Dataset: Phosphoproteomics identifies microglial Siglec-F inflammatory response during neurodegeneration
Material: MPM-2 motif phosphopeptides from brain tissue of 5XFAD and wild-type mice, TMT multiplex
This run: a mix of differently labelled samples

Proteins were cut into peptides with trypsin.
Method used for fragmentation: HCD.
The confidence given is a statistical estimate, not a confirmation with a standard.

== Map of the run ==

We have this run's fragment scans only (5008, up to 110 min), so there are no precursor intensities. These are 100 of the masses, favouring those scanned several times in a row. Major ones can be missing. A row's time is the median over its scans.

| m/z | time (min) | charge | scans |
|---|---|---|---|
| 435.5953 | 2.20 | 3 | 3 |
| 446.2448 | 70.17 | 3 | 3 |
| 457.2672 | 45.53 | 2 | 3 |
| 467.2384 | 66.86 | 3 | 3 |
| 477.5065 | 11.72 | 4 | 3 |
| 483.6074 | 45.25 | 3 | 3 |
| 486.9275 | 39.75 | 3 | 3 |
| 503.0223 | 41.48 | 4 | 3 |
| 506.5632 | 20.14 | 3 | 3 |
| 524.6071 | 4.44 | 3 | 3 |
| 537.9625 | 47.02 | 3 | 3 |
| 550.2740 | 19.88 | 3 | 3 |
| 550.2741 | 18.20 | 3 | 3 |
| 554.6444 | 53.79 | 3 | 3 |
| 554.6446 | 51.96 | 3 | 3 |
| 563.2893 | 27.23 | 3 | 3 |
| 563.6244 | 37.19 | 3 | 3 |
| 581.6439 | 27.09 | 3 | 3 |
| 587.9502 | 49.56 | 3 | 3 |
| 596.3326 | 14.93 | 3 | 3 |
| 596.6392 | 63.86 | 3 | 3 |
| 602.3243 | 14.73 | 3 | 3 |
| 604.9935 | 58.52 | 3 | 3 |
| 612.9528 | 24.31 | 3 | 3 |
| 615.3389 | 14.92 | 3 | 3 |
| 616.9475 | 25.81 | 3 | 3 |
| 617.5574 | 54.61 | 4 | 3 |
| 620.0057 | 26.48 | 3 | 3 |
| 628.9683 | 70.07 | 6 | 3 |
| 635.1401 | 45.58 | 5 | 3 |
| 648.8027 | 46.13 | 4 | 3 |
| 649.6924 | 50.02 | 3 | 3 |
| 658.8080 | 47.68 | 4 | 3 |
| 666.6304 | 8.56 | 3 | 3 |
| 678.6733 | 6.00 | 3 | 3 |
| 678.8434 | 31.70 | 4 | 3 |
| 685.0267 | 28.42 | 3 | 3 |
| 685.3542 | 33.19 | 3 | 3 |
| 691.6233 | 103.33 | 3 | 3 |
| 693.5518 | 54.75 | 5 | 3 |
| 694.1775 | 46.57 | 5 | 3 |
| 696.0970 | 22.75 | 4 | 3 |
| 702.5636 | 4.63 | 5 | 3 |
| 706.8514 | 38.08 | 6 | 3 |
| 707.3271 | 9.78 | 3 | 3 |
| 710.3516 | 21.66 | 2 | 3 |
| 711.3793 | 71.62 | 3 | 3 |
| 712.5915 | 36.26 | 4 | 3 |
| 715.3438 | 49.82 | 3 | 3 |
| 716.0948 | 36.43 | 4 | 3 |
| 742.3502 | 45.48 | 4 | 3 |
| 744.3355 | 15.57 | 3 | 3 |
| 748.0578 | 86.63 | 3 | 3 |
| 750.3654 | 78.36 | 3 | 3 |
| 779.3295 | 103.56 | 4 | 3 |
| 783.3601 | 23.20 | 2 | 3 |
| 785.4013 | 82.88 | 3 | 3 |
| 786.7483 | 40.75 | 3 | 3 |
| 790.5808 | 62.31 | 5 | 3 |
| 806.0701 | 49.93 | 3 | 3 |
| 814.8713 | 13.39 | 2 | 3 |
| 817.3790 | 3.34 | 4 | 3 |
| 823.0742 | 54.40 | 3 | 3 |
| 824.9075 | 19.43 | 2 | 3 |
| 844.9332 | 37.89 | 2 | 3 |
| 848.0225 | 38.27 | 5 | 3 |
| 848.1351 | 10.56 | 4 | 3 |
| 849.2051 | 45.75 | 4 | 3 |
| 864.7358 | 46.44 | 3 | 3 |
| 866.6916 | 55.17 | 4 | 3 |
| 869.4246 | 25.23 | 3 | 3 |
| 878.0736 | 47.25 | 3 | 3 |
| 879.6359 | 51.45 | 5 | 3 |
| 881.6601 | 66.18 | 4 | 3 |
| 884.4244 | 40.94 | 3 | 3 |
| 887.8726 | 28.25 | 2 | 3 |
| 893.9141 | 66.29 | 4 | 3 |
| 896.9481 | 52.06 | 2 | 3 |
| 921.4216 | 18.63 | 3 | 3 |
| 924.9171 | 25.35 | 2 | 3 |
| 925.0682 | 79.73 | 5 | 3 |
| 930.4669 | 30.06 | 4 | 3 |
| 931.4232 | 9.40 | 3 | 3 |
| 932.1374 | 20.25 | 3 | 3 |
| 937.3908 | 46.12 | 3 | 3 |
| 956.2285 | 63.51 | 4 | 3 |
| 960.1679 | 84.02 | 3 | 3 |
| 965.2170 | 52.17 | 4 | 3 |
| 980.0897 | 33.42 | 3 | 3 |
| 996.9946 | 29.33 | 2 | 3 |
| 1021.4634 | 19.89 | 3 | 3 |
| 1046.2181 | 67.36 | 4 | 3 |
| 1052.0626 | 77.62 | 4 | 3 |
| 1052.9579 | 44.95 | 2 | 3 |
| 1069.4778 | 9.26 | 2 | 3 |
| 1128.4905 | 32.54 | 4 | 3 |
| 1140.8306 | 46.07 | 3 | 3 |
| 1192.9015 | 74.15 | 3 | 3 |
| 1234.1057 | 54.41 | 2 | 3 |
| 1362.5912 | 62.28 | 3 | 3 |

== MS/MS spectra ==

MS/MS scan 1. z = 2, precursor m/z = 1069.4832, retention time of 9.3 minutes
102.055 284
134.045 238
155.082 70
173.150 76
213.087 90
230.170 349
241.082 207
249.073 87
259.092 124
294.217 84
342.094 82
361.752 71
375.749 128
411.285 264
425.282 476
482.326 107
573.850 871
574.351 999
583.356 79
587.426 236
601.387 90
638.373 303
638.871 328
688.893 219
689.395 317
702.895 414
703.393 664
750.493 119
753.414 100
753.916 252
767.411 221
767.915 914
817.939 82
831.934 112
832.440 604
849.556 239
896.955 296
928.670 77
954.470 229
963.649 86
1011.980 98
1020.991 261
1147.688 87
Candidate peptides: {"[TMT6plex]-K[TMT6plex]YVIS[Phospho]DEEEEEDD": "very high"}
Matched peaks: y1 = 134.045 | y2 = 249.073 | b1 = 587.426 | b2 = 750.493 | b3 = 849.556 | b6-H3PO4^2+ = 573.850 | b7-H3PO4^2+ = 638.373 | b8-H3PO4^2+ = 702.895 | b9-H3PO4^2+ = 767.411 | b10-H3PO4^2+ = 831.934 | immonium E = 102.055 | cleaved tag = 230.170 | b6-H3PO4^2+ iso1 = 574.351 | b7-H3PO4^2+ iso1 = 638.871 | b8-H3PO4^2+ iso1 = 703.393

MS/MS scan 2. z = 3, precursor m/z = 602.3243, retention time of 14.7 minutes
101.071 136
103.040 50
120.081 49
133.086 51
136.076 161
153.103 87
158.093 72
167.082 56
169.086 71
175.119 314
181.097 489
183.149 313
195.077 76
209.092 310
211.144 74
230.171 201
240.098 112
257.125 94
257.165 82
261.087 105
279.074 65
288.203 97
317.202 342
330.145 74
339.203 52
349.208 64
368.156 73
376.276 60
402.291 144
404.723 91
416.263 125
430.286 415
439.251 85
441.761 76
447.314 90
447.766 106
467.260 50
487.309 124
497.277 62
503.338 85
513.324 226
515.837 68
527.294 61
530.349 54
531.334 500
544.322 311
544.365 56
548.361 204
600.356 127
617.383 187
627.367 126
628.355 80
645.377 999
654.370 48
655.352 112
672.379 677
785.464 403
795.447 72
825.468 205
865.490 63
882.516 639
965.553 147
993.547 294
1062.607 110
Candidate peptides: {"[TMT6plex]-SLTNPT[Phospho]PIQQQLR": "very high"}
Matched peaks: y1 = 175.119 | y2 = 288.203 | y3 = 416.263 | y4 = 544.322 | y5 = 672.379 | y6 = 785.464 | y7 = 882.516 | y7^2+ = 441.761 | b1 = 317.202 | b2 = 430.286 | b3 = 531.334 | b4 = 645.377 | y1-NH3 = 158.093 | y4-NH3 = 527.294 | y5-NH3 = 655.352 | y7-NH3 = 865.490 | y8-H3PO4 = 965.553 | y9-H3PO4 = 1062.607 | b3-H2O = 513.324 | b4-H2O = 627.367 | b4-NH3 = 628.355 | b6-H3PO4 = 825.468 | a2 = 402.291 | a3 = 503.338 | a4 = 617.383 | int(PI-CO) = 183.149 | int(PI) = 211.144 | int(QQ) = 257.125 | int(PT[Phospho]) = 279.074 | int(PIQ) = 339.203 | int(PIQQ) = 467.260 | immonium Q = 101.071 | cleaved tag = 230.171

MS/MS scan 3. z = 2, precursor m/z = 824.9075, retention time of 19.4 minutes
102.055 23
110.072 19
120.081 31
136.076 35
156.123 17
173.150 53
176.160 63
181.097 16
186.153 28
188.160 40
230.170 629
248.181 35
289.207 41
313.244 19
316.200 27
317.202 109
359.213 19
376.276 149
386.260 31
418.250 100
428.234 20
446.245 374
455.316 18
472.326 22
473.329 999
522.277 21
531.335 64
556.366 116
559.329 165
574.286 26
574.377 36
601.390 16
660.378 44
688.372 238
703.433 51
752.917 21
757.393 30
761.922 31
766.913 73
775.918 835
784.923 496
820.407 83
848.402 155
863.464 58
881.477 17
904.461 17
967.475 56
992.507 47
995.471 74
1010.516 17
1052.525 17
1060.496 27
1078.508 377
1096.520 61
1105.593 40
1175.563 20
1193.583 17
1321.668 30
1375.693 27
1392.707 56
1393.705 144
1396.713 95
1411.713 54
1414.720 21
Candidate peptides: {"[TMT6plex]-SEIEC[Carbamidomethyl]FT[Phospho]PK[TMT6plex]": "very high"}
Matched peaks: y1 = 376.276 | y2 = 473.329 | b1 = 317.202 | b2 = 446.245 | b3 = 559.329 | b4 = 688.372 | b5 = 848.402 | b6 = 995.471 | y2-H2O = 455.316 | y3-H3PO4 = 556.366 | y4-H3PO4 = 703.433 | y5-H3PO4 = 863.464 | y6-H3PO4 = 992.507 | y7-H3PO4 = 1105.593 | b2-H2O = 428.234 | b7-H3PO4 = 1078.508 | b8-H3PO4 = 1175.563 | a1 = 289.207 | a2 = 418.250 | a3 = 531.335 | a4 = 660.378 | a5 = 820.407 | a6 = 967.475 | prec-H3PO4^2+ = 775.918 | immonium E = 102.055 | immonium F = 120.081 | cleaved tag = 230.170

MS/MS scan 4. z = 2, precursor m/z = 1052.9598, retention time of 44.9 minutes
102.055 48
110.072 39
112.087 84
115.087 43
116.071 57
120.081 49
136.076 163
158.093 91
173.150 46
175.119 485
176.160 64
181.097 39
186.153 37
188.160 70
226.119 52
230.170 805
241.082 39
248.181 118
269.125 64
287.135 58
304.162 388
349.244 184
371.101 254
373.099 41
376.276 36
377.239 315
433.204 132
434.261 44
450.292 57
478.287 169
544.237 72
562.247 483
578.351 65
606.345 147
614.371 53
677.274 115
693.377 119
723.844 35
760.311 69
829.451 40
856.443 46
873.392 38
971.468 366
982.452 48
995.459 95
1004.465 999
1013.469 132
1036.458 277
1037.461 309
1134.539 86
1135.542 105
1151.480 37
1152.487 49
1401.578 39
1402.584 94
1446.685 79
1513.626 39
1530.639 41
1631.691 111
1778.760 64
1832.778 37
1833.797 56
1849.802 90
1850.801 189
Candidate peptides: {"[TMT6plex]-FTQSYDYLT[Phospho]DEEER": "very high"}
Matched peaks: y1 = 175.119 | y2 = 304.162 | y3 = 433.204 | y4 = 562.247 | y5 = 677.274 | b1 = 377.239 | b2 = 478.287 | b3 = 606.345 | b4 = 693.377 | b5 = 856.443 | b6 = 971.468 | b7 = 1134.539 | y1-NH3 = 158.093 | y2-NH3 = 287.135 | y4-H2O = 544.237 | y6-H3PO4 = 760.311 | y7-H3PO4 = 873.392 | y8-H3PO4 = 1036.458 | y9-H3PO4 = 1151.480 | y11-H3PO4 = 1401.578 | a1 = 349.244 | a2 = 450.292 | a3 = 578.351 | immonium E = 102.055 | immonium R-NH3 = 112.087 | immonium F = 120.081 | immonium Y = 136.076 | cleaved tag = 230.170 | y8-H3PO4 iso1 = 1037.461 | b7 iso1 = 1135.542 | y9-H3PO4 iso1 = 1152.487

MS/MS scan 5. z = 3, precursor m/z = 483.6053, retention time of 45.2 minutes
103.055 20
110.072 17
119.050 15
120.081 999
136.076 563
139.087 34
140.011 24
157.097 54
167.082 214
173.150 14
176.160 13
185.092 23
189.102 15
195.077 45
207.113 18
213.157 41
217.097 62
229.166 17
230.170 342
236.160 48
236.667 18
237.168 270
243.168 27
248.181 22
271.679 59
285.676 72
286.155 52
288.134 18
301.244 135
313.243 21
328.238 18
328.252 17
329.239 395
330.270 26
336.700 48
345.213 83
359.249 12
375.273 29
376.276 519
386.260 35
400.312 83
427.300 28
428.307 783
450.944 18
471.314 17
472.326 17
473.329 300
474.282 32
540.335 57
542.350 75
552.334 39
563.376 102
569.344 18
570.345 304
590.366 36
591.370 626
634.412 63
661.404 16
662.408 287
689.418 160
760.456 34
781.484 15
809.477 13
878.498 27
Candidate peptides: {"[TMT6plex]-VVYAFS[Phospho]PK[TMT6plex]": "very high"}
Matched peaks: y1 = 376.276 | y2 = 473.329 | y2^2+ = 237.168 | b1 = 329.239 | b2 = 428.307 | b3 = 591.370 | b4 = 662.408 | b5 = 809.477 | y1-NH3 = 359.249 | y3-H3PO4 = 542.350 | y3-H3PO4^2+ = 271.679 | y4-H3PO4 = 689.418 | y4-H3PO4^2+ = 345.213 | y5-H3PO4 = 760.456 | b6-H3PO4 = 878.498 | a1 = 301.244 | a2 = 400.312 | a3 = 563.376 | a4 = 634.412 | a5 = 781.484 | prec-H3PO4^3+ = 450.944 | immonium F = 120.081 | immonium Y = 136.076 | cleaved tag = 230.170

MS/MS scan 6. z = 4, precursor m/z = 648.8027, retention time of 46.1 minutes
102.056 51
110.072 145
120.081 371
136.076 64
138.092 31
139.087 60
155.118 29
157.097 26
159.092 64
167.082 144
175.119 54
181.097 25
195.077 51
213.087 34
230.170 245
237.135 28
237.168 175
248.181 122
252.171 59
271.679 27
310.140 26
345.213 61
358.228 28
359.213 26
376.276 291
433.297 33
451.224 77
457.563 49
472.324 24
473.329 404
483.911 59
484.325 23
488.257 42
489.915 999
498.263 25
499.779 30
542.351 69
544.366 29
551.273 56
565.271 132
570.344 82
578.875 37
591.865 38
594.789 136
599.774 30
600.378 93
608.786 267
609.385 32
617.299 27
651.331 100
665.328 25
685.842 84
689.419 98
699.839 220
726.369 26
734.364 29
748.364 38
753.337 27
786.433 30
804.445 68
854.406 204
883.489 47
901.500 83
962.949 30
Candidate peptides: {"[TMT6plex]-EEC[Carbamidomethyl]PRPMSIS[Phospho]PPDFS[Phospho]PK[TMT6plex]": "very high"}
Matched peaks: y1 = 376.276 | y2 = 473.329 | y2^2+ = 237.168 | b1 = 359.213 | b2 = 488.257 | b5^2+ = 451.224 | b7^2+ = 565.271 | b8^2+ = 608.786 | b9^2+ = 665.328 | y3-H3PO4 = 542.351 | y3-H3PO4^2+ = 271.679 | y4-H3PO4 = 689.419 | y4-H3PO4^2+ = 345.213 | y5-H3PO4 = 804.445 | y6-H3PO4 = 901.500 | y7-H3PO4^2+ = 499.779 | b10-H3PO4^2+ = 699.839 | b11-H3PO4^2+ = 748.364 | b13-H3PO4^2+ = 854.406 | int(PD) = 213.087 | int(PPD) = 310.140 | immonium E = 102.056 | immonium F = 120.081 | cleaved tag = 230.170

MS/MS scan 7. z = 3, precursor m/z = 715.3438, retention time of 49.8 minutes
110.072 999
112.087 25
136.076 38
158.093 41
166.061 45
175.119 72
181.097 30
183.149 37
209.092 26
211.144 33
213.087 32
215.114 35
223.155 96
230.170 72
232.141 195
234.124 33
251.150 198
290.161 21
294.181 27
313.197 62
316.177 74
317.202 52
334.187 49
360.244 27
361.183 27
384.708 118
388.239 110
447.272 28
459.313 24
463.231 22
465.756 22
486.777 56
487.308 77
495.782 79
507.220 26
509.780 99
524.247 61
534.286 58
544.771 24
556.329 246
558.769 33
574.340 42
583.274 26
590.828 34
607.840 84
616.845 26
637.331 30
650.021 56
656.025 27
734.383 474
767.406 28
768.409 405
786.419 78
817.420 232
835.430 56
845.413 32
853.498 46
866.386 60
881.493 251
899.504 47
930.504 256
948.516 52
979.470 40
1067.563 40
Candidate peptides: {"[TMT6plex]-SAVS[Phospho]PDLHIT[Phospho]PIYEGR": "very high"}
Matched peaks: y1 = 175.119 | y2 = 232.141 | y3 = 361.183 | y3^2+ = 181.097 | y4 = 524.247 | y5 = 637.331 | y6 = 734.383 | y9^2+ = 583.274 | b1 = 317.202 | b2 = 388.239 | b3 = 487.308 | b6 = 866.386 | b7 = 979.470 | b8^2+ = 558.769 | y1-NH3 = 158.093 | y2-NH3 = 215.114 | y4-NH3 = 507.220 | y7-H3PO4 = 817.420 | y8-H3PO4 = 930.504 | y8-H3PO4^2+ = 465.756 | y9-H3PO4 = 1067.563 | y9-H3PO4^2+ = 534.286 | y10-H3PO4^2+ = 590.828 | b4-H3PO4 = 556.329 | b6-H3PO4 = 768.409 | b7-H3PO4 = 881.493 | b8-H3PO4^2+ = 509.780 | a2 = 360.244 | a3 = 459.313 | int(PI-CO) = 183.149 | int(PI) = 211.144 | int(PD) = 213.087 | int(LH-CO) = 223.155 | int(LH) = 251.150 | int(PDLH) = 463.231 | immonium H = 110.072 | immonium R-NH3 = 112.087 | immonium Y = 136.076 | cleaved tag = 230.170

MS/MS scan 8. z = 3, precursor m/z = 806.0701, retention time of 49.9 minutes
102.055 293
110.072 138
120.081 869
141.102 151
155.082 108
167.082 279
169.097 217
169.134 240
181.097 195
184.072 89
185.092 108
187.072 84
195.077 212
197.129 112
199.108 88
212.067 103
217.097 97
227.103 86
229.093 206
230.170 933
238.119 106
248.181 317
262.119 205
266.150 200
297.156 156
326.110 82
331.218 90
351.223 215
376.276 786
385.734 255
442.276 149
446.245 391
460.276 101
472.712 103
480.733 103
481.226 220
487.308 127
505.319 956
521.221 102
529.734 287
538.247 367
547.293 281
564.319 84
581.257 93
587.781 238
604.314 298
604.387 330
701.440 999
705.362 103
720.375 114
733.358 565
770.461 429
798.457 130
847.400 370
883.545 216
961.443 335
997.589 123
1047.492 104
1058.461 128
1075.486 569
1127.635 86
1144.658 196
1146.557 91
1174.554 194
Candidate peptides: {"[TMT6plex]-TDTGENNNVFNLS[Phospho]PVEK[TMT6plex]": "very high"}
Matched peaks: y1 = 376.276 | y2 = 505.319 | y3 = 604.387 | y4 = 701.440 | y4^2+ = 351.223 | b1 = 331.218 | b2 = 446.245 | b3 = 547.293 | b4 = 604.314 | b5 = 733.358 | b6 = 847.400 | b7 = 961.443 | b8 = 1075.486 | b9 = 1174.554 | y2-H2O = 487.308 | y5-H3PO4 = 770.461 | y5-H3PO4^2+ = 385.734 | y6-H3PO4 = 883.545 | y6-H3PO4^2+ = 442.276 | y7-H3PO4 = 997.589 | y8-H3PO4 = 1144.658 | b8-NH3 = 1058.461 | a5 = 705.362 | a8 = 1047.492 | a9 = 1146.557 | int(PV-CO) = 169.134 | int(GE) = 187.072 | int(PV) = 197.129 | int(NN) = 229.093 | int(FN) = 262.119 | immonium E = 102.055 | immonium F = 120.081 | cleaved tag = 230.170

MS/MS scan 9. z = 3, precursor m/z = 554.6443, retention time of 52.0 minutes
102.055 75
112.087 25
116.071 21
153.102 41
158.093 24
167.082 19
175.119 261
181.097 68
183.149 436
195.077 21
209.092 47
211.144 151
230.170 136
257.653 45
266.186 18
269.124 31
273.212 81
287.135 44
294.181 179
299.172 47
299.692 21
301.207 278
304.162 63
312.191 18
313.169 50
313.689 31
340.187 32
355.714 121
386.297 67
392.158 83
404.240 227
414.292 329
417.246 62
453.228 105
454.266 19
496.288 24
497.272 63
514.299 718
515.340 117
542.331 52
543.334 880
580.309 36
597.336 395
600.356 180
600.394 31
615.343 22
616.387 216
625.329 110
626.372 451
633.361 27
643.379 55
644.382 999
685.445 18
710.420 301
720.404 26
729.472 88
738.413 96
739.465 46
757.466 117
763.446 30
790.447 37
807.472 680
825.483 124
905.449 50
Candidate peptides: {"[TMT6plex]-ALETIPIT[Phospho]PIER": "very high"}
Matched peaks: y1 = 175.119 | y2 = 304.162 | y3 = 417.246 | y4 = 514.299 | y4^2+ = 257.653 | y7 = 905.449 | y7^2+ = 453.228 | b1 = 301.207 | b2 = 414.292 | b3 = 543.334 | b4 = 644.382 | b5 = 757.466 | y1-NH3 = 158.093 | y2-NH3 = 287.135 | y4-H2O = 496.288 | y4-NH3 = 497.272 | y5-H3PO4 = 597.336 | y5-H3PO4^2+ = 299.172 | y6-H3PO4 = 710.420 | y6-H3PO4^2+ = 355.714 | y7-H3PO4 = 807.472 | y7-H3PO4^2+ = 404.240 | b4-H2O = 626.372 | a1 = 273.212 | a2 = 386.297 | a3 = 515.340 | a4 = 616.387 | a5 = 729.472 | int(IP-CO) = 183.149 | int(IP) = 211.144 | int(TIP-H2O) = 294.181 | int(TIP) = 312.191 | int(PIE) = 340.187 | int(PIT[Phospho]) = 392.158 | immonium E = 102.055 | immonium R-NH3 = 112.087 | cleaved tag = 230.170

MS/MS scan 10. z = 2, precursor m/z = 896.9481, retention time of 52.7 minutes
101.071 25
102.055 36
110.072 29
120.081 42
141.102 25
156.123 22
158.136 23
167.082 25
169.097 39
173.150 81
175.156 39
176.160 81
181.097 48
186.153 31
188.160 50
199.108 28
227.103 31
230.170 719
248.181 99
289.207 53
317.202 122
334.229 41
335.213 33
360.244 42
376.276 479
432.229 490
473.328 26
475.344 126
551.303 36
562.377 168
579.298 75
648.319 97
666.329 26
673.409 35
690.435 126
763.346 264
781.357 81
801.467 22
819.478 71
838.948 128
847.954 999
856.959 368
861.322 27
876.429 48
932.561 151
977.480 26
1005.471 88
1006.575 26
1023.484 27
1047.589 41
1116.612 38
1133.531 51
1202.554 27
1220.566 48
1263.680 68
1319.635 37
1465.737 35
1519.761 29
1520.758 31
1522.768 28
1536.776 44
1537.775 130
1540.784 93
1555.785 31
Candidate peptides: {"[TMT6plex]-SDFS[Phospho]DLEQSVK[TMT6plex]": "very high"}
Matched peaks: y1 = 376.276 | y2 = 475.344 | y3 = 562.377 | y4 = 690.435 | y5 = 819.478 | y6 = 932.561 | y7 = 1047.589 | b1 = 317.202 | b2 = 432.229 | b3 = 579.298 | b5 = 861.322 | y4-NH3 = 673.409 | y5-H2O = 801.467 | y8-H3PO4 = 1116.612 | y9-H3PO4 = 1263.680 | b4-H3PO4 = 648.319 | b5-H3PO4 = 763.346 | b6-H3PO4 = 876.429 | b7-H3PO4 = 1005.471 | b8-H3PO4 = 1133.531 | b9-H3PO4 = 1220.566 | b10-H3PO4 = 1319.635 | a1 = 289.207 | a3 = 551.303 | prec-H3PO4^2+ = 847.954 | immonium Q = 101.071 | immonium E = 102.055 | immonium F = 120.081 | cleaved tag = 230.170

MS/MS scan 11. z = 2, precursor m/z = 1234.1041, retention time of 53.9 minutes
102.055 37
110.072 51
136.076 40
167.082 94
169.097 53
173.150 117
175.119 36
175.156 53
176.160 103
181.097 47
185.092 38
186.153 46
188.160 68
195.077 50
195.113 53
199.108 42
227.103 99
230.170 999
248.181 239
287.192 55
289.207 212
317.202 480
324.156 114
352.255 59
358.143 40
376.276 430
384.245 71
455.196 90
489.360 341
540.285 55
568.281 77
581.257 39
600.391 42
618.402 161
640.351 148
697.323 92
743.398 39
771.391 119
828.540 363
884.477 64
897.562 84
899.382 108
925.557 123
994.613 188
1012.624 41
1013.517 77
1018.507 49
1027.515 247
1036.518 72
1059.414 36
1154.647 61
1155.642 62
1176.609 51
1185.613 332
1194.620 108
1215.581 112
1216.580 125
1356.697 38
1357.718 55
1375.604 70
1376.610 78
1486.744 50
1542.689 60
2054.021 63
Candidate peptides: {"[TMT6plex]-SPPEMLESDC[Carbamidomethyl]PS[Phospho]PLELK[TMT6plex]": "very high"}
Matched peaks: y1 = 376.276 | y2 = 489.360 | y3 = 618.402 | y5 = 828.540 | b1 = 317.202 | b4 = 640.351 | b5 = 771.391 | b6 = 884.477 | b7 = 1013.517 | b9 = 1215.581 | b10 = 1375.604 | y3-H2O = 600.391 | y6-H3PO4 = 897.562 | y7-H3PO4 = 994.613 | y8-H3PO4 = 1154.647 | y10-H3PO4 = 1356.697 | a1 = 289.207 | a5 = 743.398 | int(PPE) = 324.156 | int(PEM) = 358.143 | int(PPEM) = 455.196 | int(PPEML) = 568.281 | int(PPEMLE) = 697.323 | immonium E = 102.055 | cleaved tag = 230.170 | y8-H3PO4 iso1 = 1155.642 | b9 iso1 = 1216.580 | b10 iso1 = 1376.610

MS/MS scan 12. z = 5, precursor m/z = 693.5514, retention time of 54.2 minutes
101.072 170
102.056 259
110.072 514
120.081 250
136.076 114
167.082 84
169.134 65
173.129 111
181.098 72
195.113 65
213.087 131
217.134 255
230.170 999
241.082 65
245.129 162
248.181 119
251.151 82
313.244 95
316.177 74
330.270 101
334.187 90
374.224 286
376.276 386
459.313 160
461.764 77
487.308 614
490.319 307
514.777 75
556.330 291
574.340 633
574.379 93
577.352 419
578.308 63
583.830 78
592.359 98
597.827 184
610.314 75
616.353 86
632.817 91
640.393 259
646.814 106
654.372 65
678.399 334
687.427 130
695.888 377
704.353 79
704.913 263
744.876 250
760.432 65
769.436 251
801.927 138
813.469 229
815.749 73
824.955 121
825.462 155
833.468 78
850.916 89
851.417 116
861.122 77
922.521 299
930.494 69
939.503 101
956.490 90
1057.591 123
Candidate peptides: {"[TMT6plex]-SGISLGS[Phospho]PFHLT[Phospho]PDQEEK[TMT6plex]PFTSNK[TMT6plex]": "very high"}
Matched peaks: y1 = 376.276 | y2 = 490.319 | y3 = 577.352 | y4 = 678.399 | y5 = 825.462 | y6 = 922.521 | y6^2+ = 461.764 | y7^2+ = 640.393 | y8^2+ = 704.913 | y9^2+ = 769.436 | y10^2+ = 833.468 | y12^2+ = 939.503 | b2 = 374.224 | b3 = 487.308 | b4 = 574.340 | b5 = 687.427 | b10^2+ = 646.814 | y9-H2O^2+ = 760.432 | y10-NH3^2+ = 824.955 | y12-H2O^2+ = 930.494 | b4-H2O = 556.330 | b7-H3PO4 = 813.469 | b9-H3PO4 = 1057.591 | b10-H3PO4^2+ = 597.827 | b11-H3PO4^2+ = 654.372 | b12-H3PO4^2+ = 744.876 | b14-H3PO4^2+ = 850.916 | a3 = 459.313 | int(PD) = 213.087 | int(PF-CO) = 217.134 | int(PF) = 245.129 | int(HL) = 251.151 | int(EEK[TMT6plex]) = 616.353 | int(PDQEEK[TMT6plex]) = 956.490 | immonium Q = 101.072 | immonium E = 102.056 | immonium H = 110.072 | immonium F = 120.081 | cleaved tag = 230.170 | b14-H3PO4^2+ iso1 = 851.417

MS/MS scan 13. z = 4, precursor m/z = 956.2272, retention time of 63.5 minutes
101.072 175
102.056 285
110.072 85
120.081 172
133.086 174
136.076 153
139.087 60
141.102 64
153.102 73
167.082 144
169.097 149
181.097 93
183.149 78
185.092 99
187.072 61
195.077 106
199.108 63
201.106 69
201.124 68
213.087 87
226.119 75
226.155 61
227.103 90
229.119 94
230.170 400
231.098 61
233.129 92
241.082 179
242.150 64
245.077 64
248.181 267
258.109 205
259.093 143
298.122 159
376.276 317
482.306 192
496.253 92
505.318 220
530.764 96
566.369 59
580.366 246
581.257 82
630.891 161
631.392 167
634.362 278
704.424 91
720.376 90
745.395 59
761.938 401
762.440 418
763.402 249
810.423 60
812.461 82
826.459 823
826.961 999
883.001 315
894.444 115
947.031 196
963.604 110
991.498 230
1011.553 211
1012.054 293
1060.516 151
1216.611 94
Candidate peptides: {"[TMT6plex]-FK[TMT6plex]TQPVTFDEIQEVEEEGVS[Phospho]PMEEEK[TMT6plex]": "very high"}
Matched peaks: y1 = 376.276 | y2 = 505.318 | y3 = 634.362 | y4 = 763.402 | y5 = 894.444 | y6 = 991.498 | y6^2+ = 496.253 | b4 = 963.604 | b4^2+ = 482.306 | b6^2+ = 580.366 | b7^2+ = 630.891 | b8^2+ = 704.424 | b9^2+ = 761.938 | b10^2+ = 826.459 | b11^2+ = 883.001 | b12^2+ = 947.031 | b13^2+ = 1011.553 | y4-H2O = 745.395 | y7-H3PO4 = 1060.516 | y7-H3PO4^2+ = 530.764 | y9-H3PO4 = 1216.611 | int(EG) = 187.072 | int(VT) = 201.124 | int(QP) = 226.119 | int(EV) = 229.119 | int(EE-CO) = 231.098 | int(EE-H2O) = 241.082 | int(IQ) = 242.150 | int(DE) = 245.077 | int(QE) = 258.109 | int(EE) = 259.093 | immonium Q = 101.072 | immonium E = 102.056 | immonium F = 120.081 | cleaved tag = 230.170 | b7^2+ iso1 = 631.392 | b9^2+ iso1 = 762.440 | b10^2+ iso1 = 826.961 | b13^2+ iso1 = 1012.054

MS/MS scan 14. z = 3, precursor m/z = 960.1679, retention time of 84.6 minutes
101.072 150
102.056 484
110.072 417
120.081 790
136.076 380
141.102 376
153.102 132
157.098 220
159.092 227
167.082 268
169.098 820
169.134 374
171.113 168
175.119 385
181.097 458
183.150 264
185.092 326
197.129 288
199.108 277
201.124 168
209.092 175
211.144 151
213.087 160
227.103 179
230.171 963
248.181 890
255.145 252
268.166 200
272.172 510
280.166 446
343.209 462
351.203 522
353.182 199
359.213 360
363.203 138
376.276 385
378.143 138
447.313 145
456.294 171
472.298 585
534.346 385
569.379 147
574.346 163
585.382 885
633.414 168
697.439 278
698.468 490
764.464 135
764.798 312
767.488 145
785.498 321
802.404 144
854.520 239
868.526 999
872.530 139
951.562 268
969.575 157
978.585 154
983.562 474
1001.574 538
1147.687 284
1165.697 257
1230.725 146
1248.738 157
Candidate peptides: {"[TMT6plex]-ELILSSEPS[Phospho]PAVT[Phospho]PVTPTTLIAPR": "low", "[TMT6plex]-ELILSSEPS[Phospho]PAVTPVT[Phospho]PTTLIAPR": "low"}
Matched peaks (first sequence): y1 = 175.119 | y2 = 272.172 | y3 = 343.209 | y4 = 456.294 | y5 = 569.379 | y8 = 868.526 | y9 = 969.575 | y11 = 1165.697 | b1 = 359.213 | b2 = 472.298 | b3 = 585.382 | b4 = 698.468 | b5 = 785.498 | b6 = 872.530 | b7 = 1001.574 | y2-NH3 = 255.145 | y9-H2O = 951.562 | y11-H2O = 1147.687 | y11-H2O^2+ = 574.346 | y12-H3PO4 = 1248.738 | b5-H2O = 767.488 | b6-H2O = 854.520 | b7-H2O = 983.562 | int(PAV) = 268.166 | int(VT[Phospho]P) = 378.143 | immonium E = 102.056 | cleaved tag = 230.171

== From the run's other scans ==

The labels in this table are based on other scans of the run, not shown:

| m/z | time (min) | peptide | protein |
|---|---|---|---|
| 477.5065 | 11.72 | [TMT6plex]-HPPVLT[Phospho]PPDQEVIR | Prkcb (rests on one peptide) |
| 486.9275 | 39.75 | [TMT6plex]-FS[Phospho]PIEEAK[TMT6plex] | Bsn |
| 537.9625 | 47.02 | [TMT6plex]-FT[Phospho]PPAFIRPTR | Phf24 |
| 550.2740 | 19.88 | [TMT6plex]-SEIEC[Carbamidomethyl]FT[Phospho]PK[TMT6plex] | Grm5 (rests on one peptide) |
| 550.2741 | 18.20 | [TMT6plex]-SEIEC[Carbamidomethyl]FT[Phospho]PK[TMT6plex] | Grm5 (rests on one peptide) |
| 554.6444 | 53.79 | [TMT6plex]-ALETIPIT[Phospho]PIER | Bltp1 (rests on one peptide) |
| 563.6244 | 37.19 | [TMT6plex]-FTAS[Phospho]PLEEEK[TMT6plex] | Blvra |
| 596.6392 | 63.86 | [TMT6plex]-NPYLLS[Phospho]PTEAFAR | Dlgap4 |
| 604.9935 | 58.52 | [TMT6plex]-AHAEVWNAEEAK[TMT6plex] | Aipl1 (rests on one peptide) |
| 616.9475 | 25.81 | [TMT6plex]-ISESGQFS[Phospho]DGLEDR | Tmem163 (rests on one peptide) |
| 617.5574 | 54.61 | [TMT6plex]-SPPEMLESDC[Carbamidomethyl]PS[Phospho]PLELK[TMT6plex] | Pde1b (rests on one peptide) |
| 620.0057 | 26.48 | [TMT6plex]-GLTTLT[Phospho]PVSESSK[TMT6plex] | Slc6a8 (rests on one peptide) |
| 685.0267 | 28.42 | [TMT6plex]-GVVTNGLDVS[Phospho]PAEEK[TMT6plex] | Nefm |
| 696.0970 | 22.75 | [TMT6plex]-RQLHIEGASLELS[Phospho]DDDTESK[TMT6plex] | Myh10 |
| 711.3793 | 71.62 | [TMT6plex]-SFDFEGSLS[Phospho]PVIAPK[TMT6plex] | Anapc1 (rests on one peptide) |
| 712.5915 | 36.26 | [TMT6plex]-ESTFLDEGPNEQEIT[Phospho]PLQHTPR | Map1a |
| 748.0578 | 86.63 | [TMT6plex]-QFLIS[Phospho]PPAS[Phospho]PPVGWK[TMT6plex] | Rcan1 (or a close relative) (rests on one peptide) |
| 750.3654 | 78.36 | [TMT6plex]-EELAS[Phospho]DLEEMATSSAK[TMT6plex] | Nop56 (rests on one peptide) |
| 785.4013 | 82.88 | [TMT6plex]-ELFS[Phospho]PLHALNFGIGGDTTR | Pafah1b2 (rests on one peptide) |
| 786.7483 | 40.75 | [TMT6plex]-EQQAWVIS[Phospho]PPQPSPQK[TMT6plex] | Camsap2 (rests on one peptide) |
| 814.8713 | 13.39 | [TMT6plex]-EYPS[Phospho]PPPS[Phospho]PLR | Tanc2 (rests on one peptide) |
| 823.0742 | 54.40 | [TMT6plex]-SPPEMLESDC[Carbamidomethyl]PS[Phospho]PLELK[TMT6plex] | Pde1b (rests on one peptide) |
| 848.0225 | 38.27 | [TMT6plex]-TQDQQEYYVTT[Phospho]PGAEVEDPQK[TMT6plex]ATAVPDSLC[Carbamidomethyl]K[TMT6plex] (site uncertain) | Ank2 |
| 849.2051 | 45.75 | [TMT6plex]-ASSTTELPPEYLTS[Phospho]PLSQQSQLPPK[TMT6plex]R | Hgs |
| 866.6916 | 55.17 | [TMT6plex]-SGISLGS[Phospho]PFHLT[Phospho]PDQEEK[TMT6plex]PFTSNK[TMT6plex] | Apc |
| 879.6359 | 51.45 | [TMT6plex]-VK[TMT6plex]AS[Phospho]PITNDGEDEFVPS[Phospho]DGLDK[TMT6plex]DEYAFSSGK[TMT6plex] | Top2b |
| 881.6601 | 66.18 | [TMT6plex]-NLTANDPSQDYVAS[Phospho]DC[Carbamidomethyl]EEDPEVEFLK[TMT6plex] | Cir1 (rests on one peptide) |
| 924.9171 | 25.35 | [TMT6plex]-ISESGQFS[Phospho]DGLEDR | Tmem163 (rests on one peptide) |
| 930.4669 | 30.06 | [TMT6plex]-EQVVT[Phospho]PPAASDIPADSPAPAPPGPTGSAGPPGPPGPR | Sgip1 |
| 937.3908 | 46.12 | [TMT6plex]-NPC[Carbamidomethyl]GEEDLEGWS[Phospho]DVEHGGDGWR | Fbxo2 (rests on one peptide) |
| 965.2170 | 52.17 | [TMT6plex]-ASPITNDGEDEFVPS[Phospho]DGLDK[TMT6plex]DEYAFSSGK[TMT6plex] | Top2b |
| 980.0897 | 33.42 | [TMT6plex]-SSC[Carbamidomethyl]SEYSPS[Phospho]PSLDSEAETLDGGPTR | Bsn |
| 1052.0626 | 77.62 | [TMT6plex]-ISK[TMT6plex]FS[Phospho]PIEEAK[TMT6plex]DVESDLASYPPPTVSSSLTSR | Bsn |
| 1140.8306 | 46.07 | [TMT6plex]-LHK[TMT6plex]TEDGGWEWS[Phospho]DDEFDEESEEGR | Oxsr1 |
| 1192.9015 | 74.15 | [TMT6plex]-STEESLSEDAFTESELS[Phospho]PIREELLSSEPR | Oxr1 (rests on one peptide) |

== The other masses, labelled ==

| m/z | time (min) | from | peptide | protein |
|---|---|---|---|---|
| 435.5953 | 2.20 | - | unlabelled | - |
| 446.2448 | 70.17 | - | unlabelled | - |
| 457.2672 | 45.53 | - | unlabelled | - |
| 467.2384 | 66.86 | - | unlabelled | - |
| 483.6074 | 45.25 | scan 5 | [TMT6plex]-VVYAFS[Phospho]PK[TMT6plex] | Arhgap32 |
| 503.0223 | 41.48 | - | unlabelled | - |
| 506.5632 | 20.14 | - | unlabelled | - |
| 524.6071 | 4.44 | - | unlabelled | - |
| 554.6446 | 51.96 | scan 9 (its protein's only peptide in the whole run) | [TMT6plex]-ALETIPIT[Phospho]PIER | Bltp1 (rests on one peptide) |
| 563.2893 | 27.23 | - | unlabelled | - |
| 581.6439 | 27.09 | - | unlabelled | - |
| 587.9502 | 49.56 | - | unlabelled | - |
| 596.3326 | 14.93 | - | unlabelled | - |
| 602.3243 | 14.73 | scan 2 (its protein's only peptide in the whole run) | [TMT6plex]-SLTNPT[Phospho]PIQQQLR | Rasal2 (rests on one peptide) |
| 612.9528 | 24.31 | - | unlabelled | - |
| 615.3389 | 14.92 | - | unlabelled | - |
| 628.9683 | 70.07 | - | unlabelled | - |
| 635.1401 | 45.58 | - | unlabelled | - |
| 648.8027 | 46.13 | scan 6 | [TMT6plex]-EEC[Carbamidomethyl]PRPMSIS[Phospho]PPDFS[Phospho]PK[TMT6plex] | Map1b |
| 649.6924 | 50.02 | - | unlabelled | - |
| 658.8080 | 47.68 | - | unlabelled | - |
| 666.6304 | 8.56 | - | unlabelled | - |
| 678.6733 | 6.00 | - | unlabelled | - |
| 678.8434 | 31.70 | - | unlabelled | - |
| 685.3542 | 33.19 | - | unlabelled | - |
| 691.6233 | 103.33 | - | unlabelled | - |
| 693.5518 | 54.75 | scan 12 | [TMT6plex]-SGISLGS[Phospho]PFHLT[Phospho]PDQEEK[TMT6plex]PFTSNK[TMT6plex] | Apc |
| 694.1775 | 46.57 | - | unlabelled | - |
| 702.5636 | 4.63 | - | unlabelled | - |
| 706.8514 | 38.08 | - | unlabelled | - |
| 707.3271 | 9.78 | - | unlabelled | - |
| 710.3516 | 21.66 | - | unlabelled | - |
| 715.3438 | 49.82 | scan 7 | [TMT6plex]-SAVS[Phospho]PDLHIT[Phospho]PIYEGR | Pkp4 |
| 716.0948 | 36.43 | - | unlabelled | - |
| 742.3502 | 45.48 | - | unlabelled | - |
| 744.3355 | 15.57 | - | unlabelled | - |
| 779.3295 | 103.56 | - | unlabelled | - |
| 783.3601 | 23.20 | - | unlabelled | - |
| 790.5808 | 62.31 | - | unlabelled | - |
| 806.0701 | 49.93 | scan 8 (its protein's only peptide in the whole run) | [TMT6plex]-TDTGENNNVFNLS[Phospho]PVEK[TMT6plex] | Pitpnm2 (rests on one peptide) |
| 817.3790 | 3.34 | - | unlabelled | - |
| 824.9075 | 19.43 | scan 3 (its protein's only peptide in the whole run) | [TMT6plex]-SEIEC[Carbamidomethyl]FT[Phospho]PK[TMT6plex] | Grm5 (rests on one peptide) |
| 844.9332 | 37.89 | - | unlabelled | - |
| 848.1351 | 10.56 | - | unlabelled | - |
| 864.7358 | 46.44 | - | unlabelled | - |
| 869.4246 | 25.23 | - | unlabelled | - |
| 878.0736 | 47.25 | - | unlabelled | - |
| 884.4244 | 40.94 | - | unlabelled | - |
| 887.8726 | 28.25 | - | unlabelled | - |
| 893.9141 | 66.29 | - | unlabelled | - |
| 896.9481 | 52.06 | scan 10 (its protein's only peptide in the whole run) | [TMT6plex]-SDFS[Phospho]DLEQSVK[TMT6plex] | Sema4d (rests on one peptide) |
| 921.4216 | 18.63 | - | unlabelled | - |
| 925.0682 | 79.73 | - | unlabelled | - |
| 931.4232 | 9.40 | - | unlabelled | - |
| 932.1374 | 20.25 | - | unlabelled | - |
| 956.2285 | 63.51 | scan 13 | [TMT6plex]-FK[TMT6plex]TQPVTFDEIQEVEEEGVS[Phospho]PMEEEK[TMT6plex] | Ag2 |
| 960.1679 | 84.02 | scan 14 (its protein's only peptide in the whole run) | [TMT6plex]-ELILSSEPS[Phospho]PAVT[Phospho]PVTPTTLIAPR (site uncertain) | Snx2 (rests on one peptide) |
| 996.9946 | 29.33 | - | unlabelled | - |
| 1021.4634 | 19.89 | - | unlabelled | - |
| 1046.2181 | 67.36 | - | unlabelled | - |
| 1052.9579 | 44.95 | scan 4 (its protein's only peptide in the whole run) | [TMT6plex]-FTQSYDYLT[Phospho]DEEER | Rundc3a (rests on one peptide) |
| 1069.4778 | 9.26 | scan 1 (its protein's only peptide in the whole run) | [TMT6plex]-K[TMT6plex]YVIS[Phospho]DEEEEEDD | Leo1 (rests on one peptide) |
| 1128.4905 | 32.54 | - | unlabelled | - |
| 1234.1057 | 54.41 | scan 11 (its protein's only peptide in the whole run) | [TMT6plex]-SPPEMLESDC[Carbamidomethyl]PS[Phospho]PLELK[TMT6plex] | Pde1b (rests on one peptide) |
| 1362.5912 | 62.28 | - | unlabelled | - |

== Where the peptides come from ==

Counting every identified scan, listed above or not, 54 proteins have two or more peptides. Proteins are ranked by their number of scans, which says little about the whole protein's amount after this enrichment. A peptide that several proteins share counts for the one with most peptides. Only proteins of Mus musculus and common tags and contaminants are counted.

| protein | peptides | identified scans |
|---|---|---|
| Microtubule-associated protein 1A (Map1a, Q9QYR6) | 7 | 176 |
| Protein bassoon (Bsn, O88737) | 9 | 139 |
| Ankyrin-2 (Ank2, Q8C8R3) | 5 | 127 |
| Synaptopodin (Synpo, Q8CC35) | 5 | 114 |
| Microtubule-associated protein 1B (Map1b, P14873) | 6 | 88 |
| Hepatocyte growth factor-regulated tyrosine kinase substrate (Hgs, Q99LI8) | 2 | 45 |
| Integral membrane protein 2C (Itm2c, Q91VK4) | 2 | 40 |
| 2',3'-cyclic-nucleotide 3'-phosphodiesterase (Cnp, P16330) | 4 | 39 |
| Hepatic and glial cell adhesion molecule (Hepacam, Q640R3) | 2 | 39 |
| Myosin-10 (Myh10, Q61879) | 2 | 37 |
| ADP-ribosylation factor GTPase-activating protein 1 (Arfgap1, Q9EPJ9) | 3 | 27 |
| STE20/SPS1-related proline-alanine-rich protein kinase (Stk39, Q9Z1W9) | 2 | 27 |
| Protein piccolo (Pclo, Q9QYX7) | 5 | 26 |
| Cyclic AMP-dependent transcription factor ATF-2 (Atf2, P16951) | 2 | 26 |
| Tubulin-folding cofactor B (Tbcb, Q9D1E6) | 3 | 23 |
| SH3-containing GRB2-like protein 3-interacting protein 1 (Sgip1, Q8VD37) | 3 | 21 |
| DNA topoisomerase 2-beta (Top2b, Q64511) | 2 | 20 |
| Auxilin (Dnajc6, Q80TZ3) | 2 | 19 |
| Stathmin (Stmn1, P54227) | 3 | 16 |
| Protein SON (Son, Q9QX47) | 2 | 16 |
| Protein disulfide-isomerase A6 (Pdia6, Q922R8) | 4 | 14 |
| Plakophilin-4 (Pkp4, Q68FH0) | 2 | 14 |
| Membrane-associated progesterone receptor component 2 (Pgrmc2, Q80UU9) | 2 | 14 |
| Lamin-B2 (Lmnb2, P21619) | 2 | 12 |
| PHD finger protein 24 (Phf24, Q80TL4) | 2 | 12 |
| Adenomatous polyposis coli protein (Apc, Q61315) | 2 | 10 |
| Disks large-associated protein 4 (Dlgap4, B1AZP2) | 2 | 10 |
| Tubulin alpha-1A chain (Tuba1a, P68369) (or a close relative) | 4 | 9 |
| Bisphosphoglycerate mutase (Bpgm, P15327) | 2 | 9 |
| Reticulon-3 (Rtn3, Q9ES97) | 2 | 9 |
| Biliverdin reductase A (Blvra, Q9CY64) | 2 | 9 |
| Serine/threonine-protein kinase OSR1 (Oxsr1, Q6P9R2) | 2 | 8 |
| Neural cell adhesion molecule 2 (Ncam2, O35136) | 2 | 8 |
| N-terminal kinase-like protein (Scyl1, Q9EQC5) | 2 | 8 |
| Microtubule-associated protein 2 (Map2, P20357) | 2 | 8 |
| Kinesin heavy chain isoform 5C (Kif5c, P28738) | 2 | 7 |
| Rho GTPase-activating protein 32 (Arhgap32, Q811P8) | 2 | 7 |
| La-related protein 1 (Larp1, Q6ZQ58) | 2 | 6 |
| Excitatory amino acid transporter 1 (Slc1a3, P56564) | 2 | 6 |
| Reticulon-4 (Rtn4, Q99P72) | 2 | 6 |
| Vacuolar protein sorting-associated protein 51 homolog (Vps51, Q3UVL4) | 2 | 6 |
| Uncharacterized protein C11orf96 homolog (Ag2, Q3UPL5) | 2 | 5 |
| Nuclear pore glycoprotein p62 (Nup62, Q63850) | 2 | 5 |
| DmX-like protein 1 (Dmxl1, Q6PNC0) | 2 | 5 |
| Neurofilament medium polypeptide (Nefm, P08553) | 2 | 4 |
| Protein FAM171A2 (Fam171a2, A2A699) | 2 | 4 |
| WASH complex subunit 2 (Washc2, Q6PGL7) | 2 | 4 |
| 5'(3')-deoxyribonucleotidase, cytosolic type (Nt5c, Q9JM14) | 2 | 3 |
| AP-3 complex subunit beta-1 (Ap3b1, Q9Z1T1) | 2 | 3 |
| Regulation of nuclear pre-mRNA domain-containing protein 2 (Rprd2, Q6NXI6) | 2 | 3 |
| Phospholipid phosphatase-related protein type 2 (Plppr2, Q8VCY8) | 2 | 3 |
| Protein RUFY3 (Rufy3, Q9D394) | 2 | 3 |
| Intraflagellar transport protein 46 homolog (Ift46, Q9DB07) | 2 | 3 |
| Protein PRRC2A (Prrc2a, Q7TSC1) | 2 | 2 |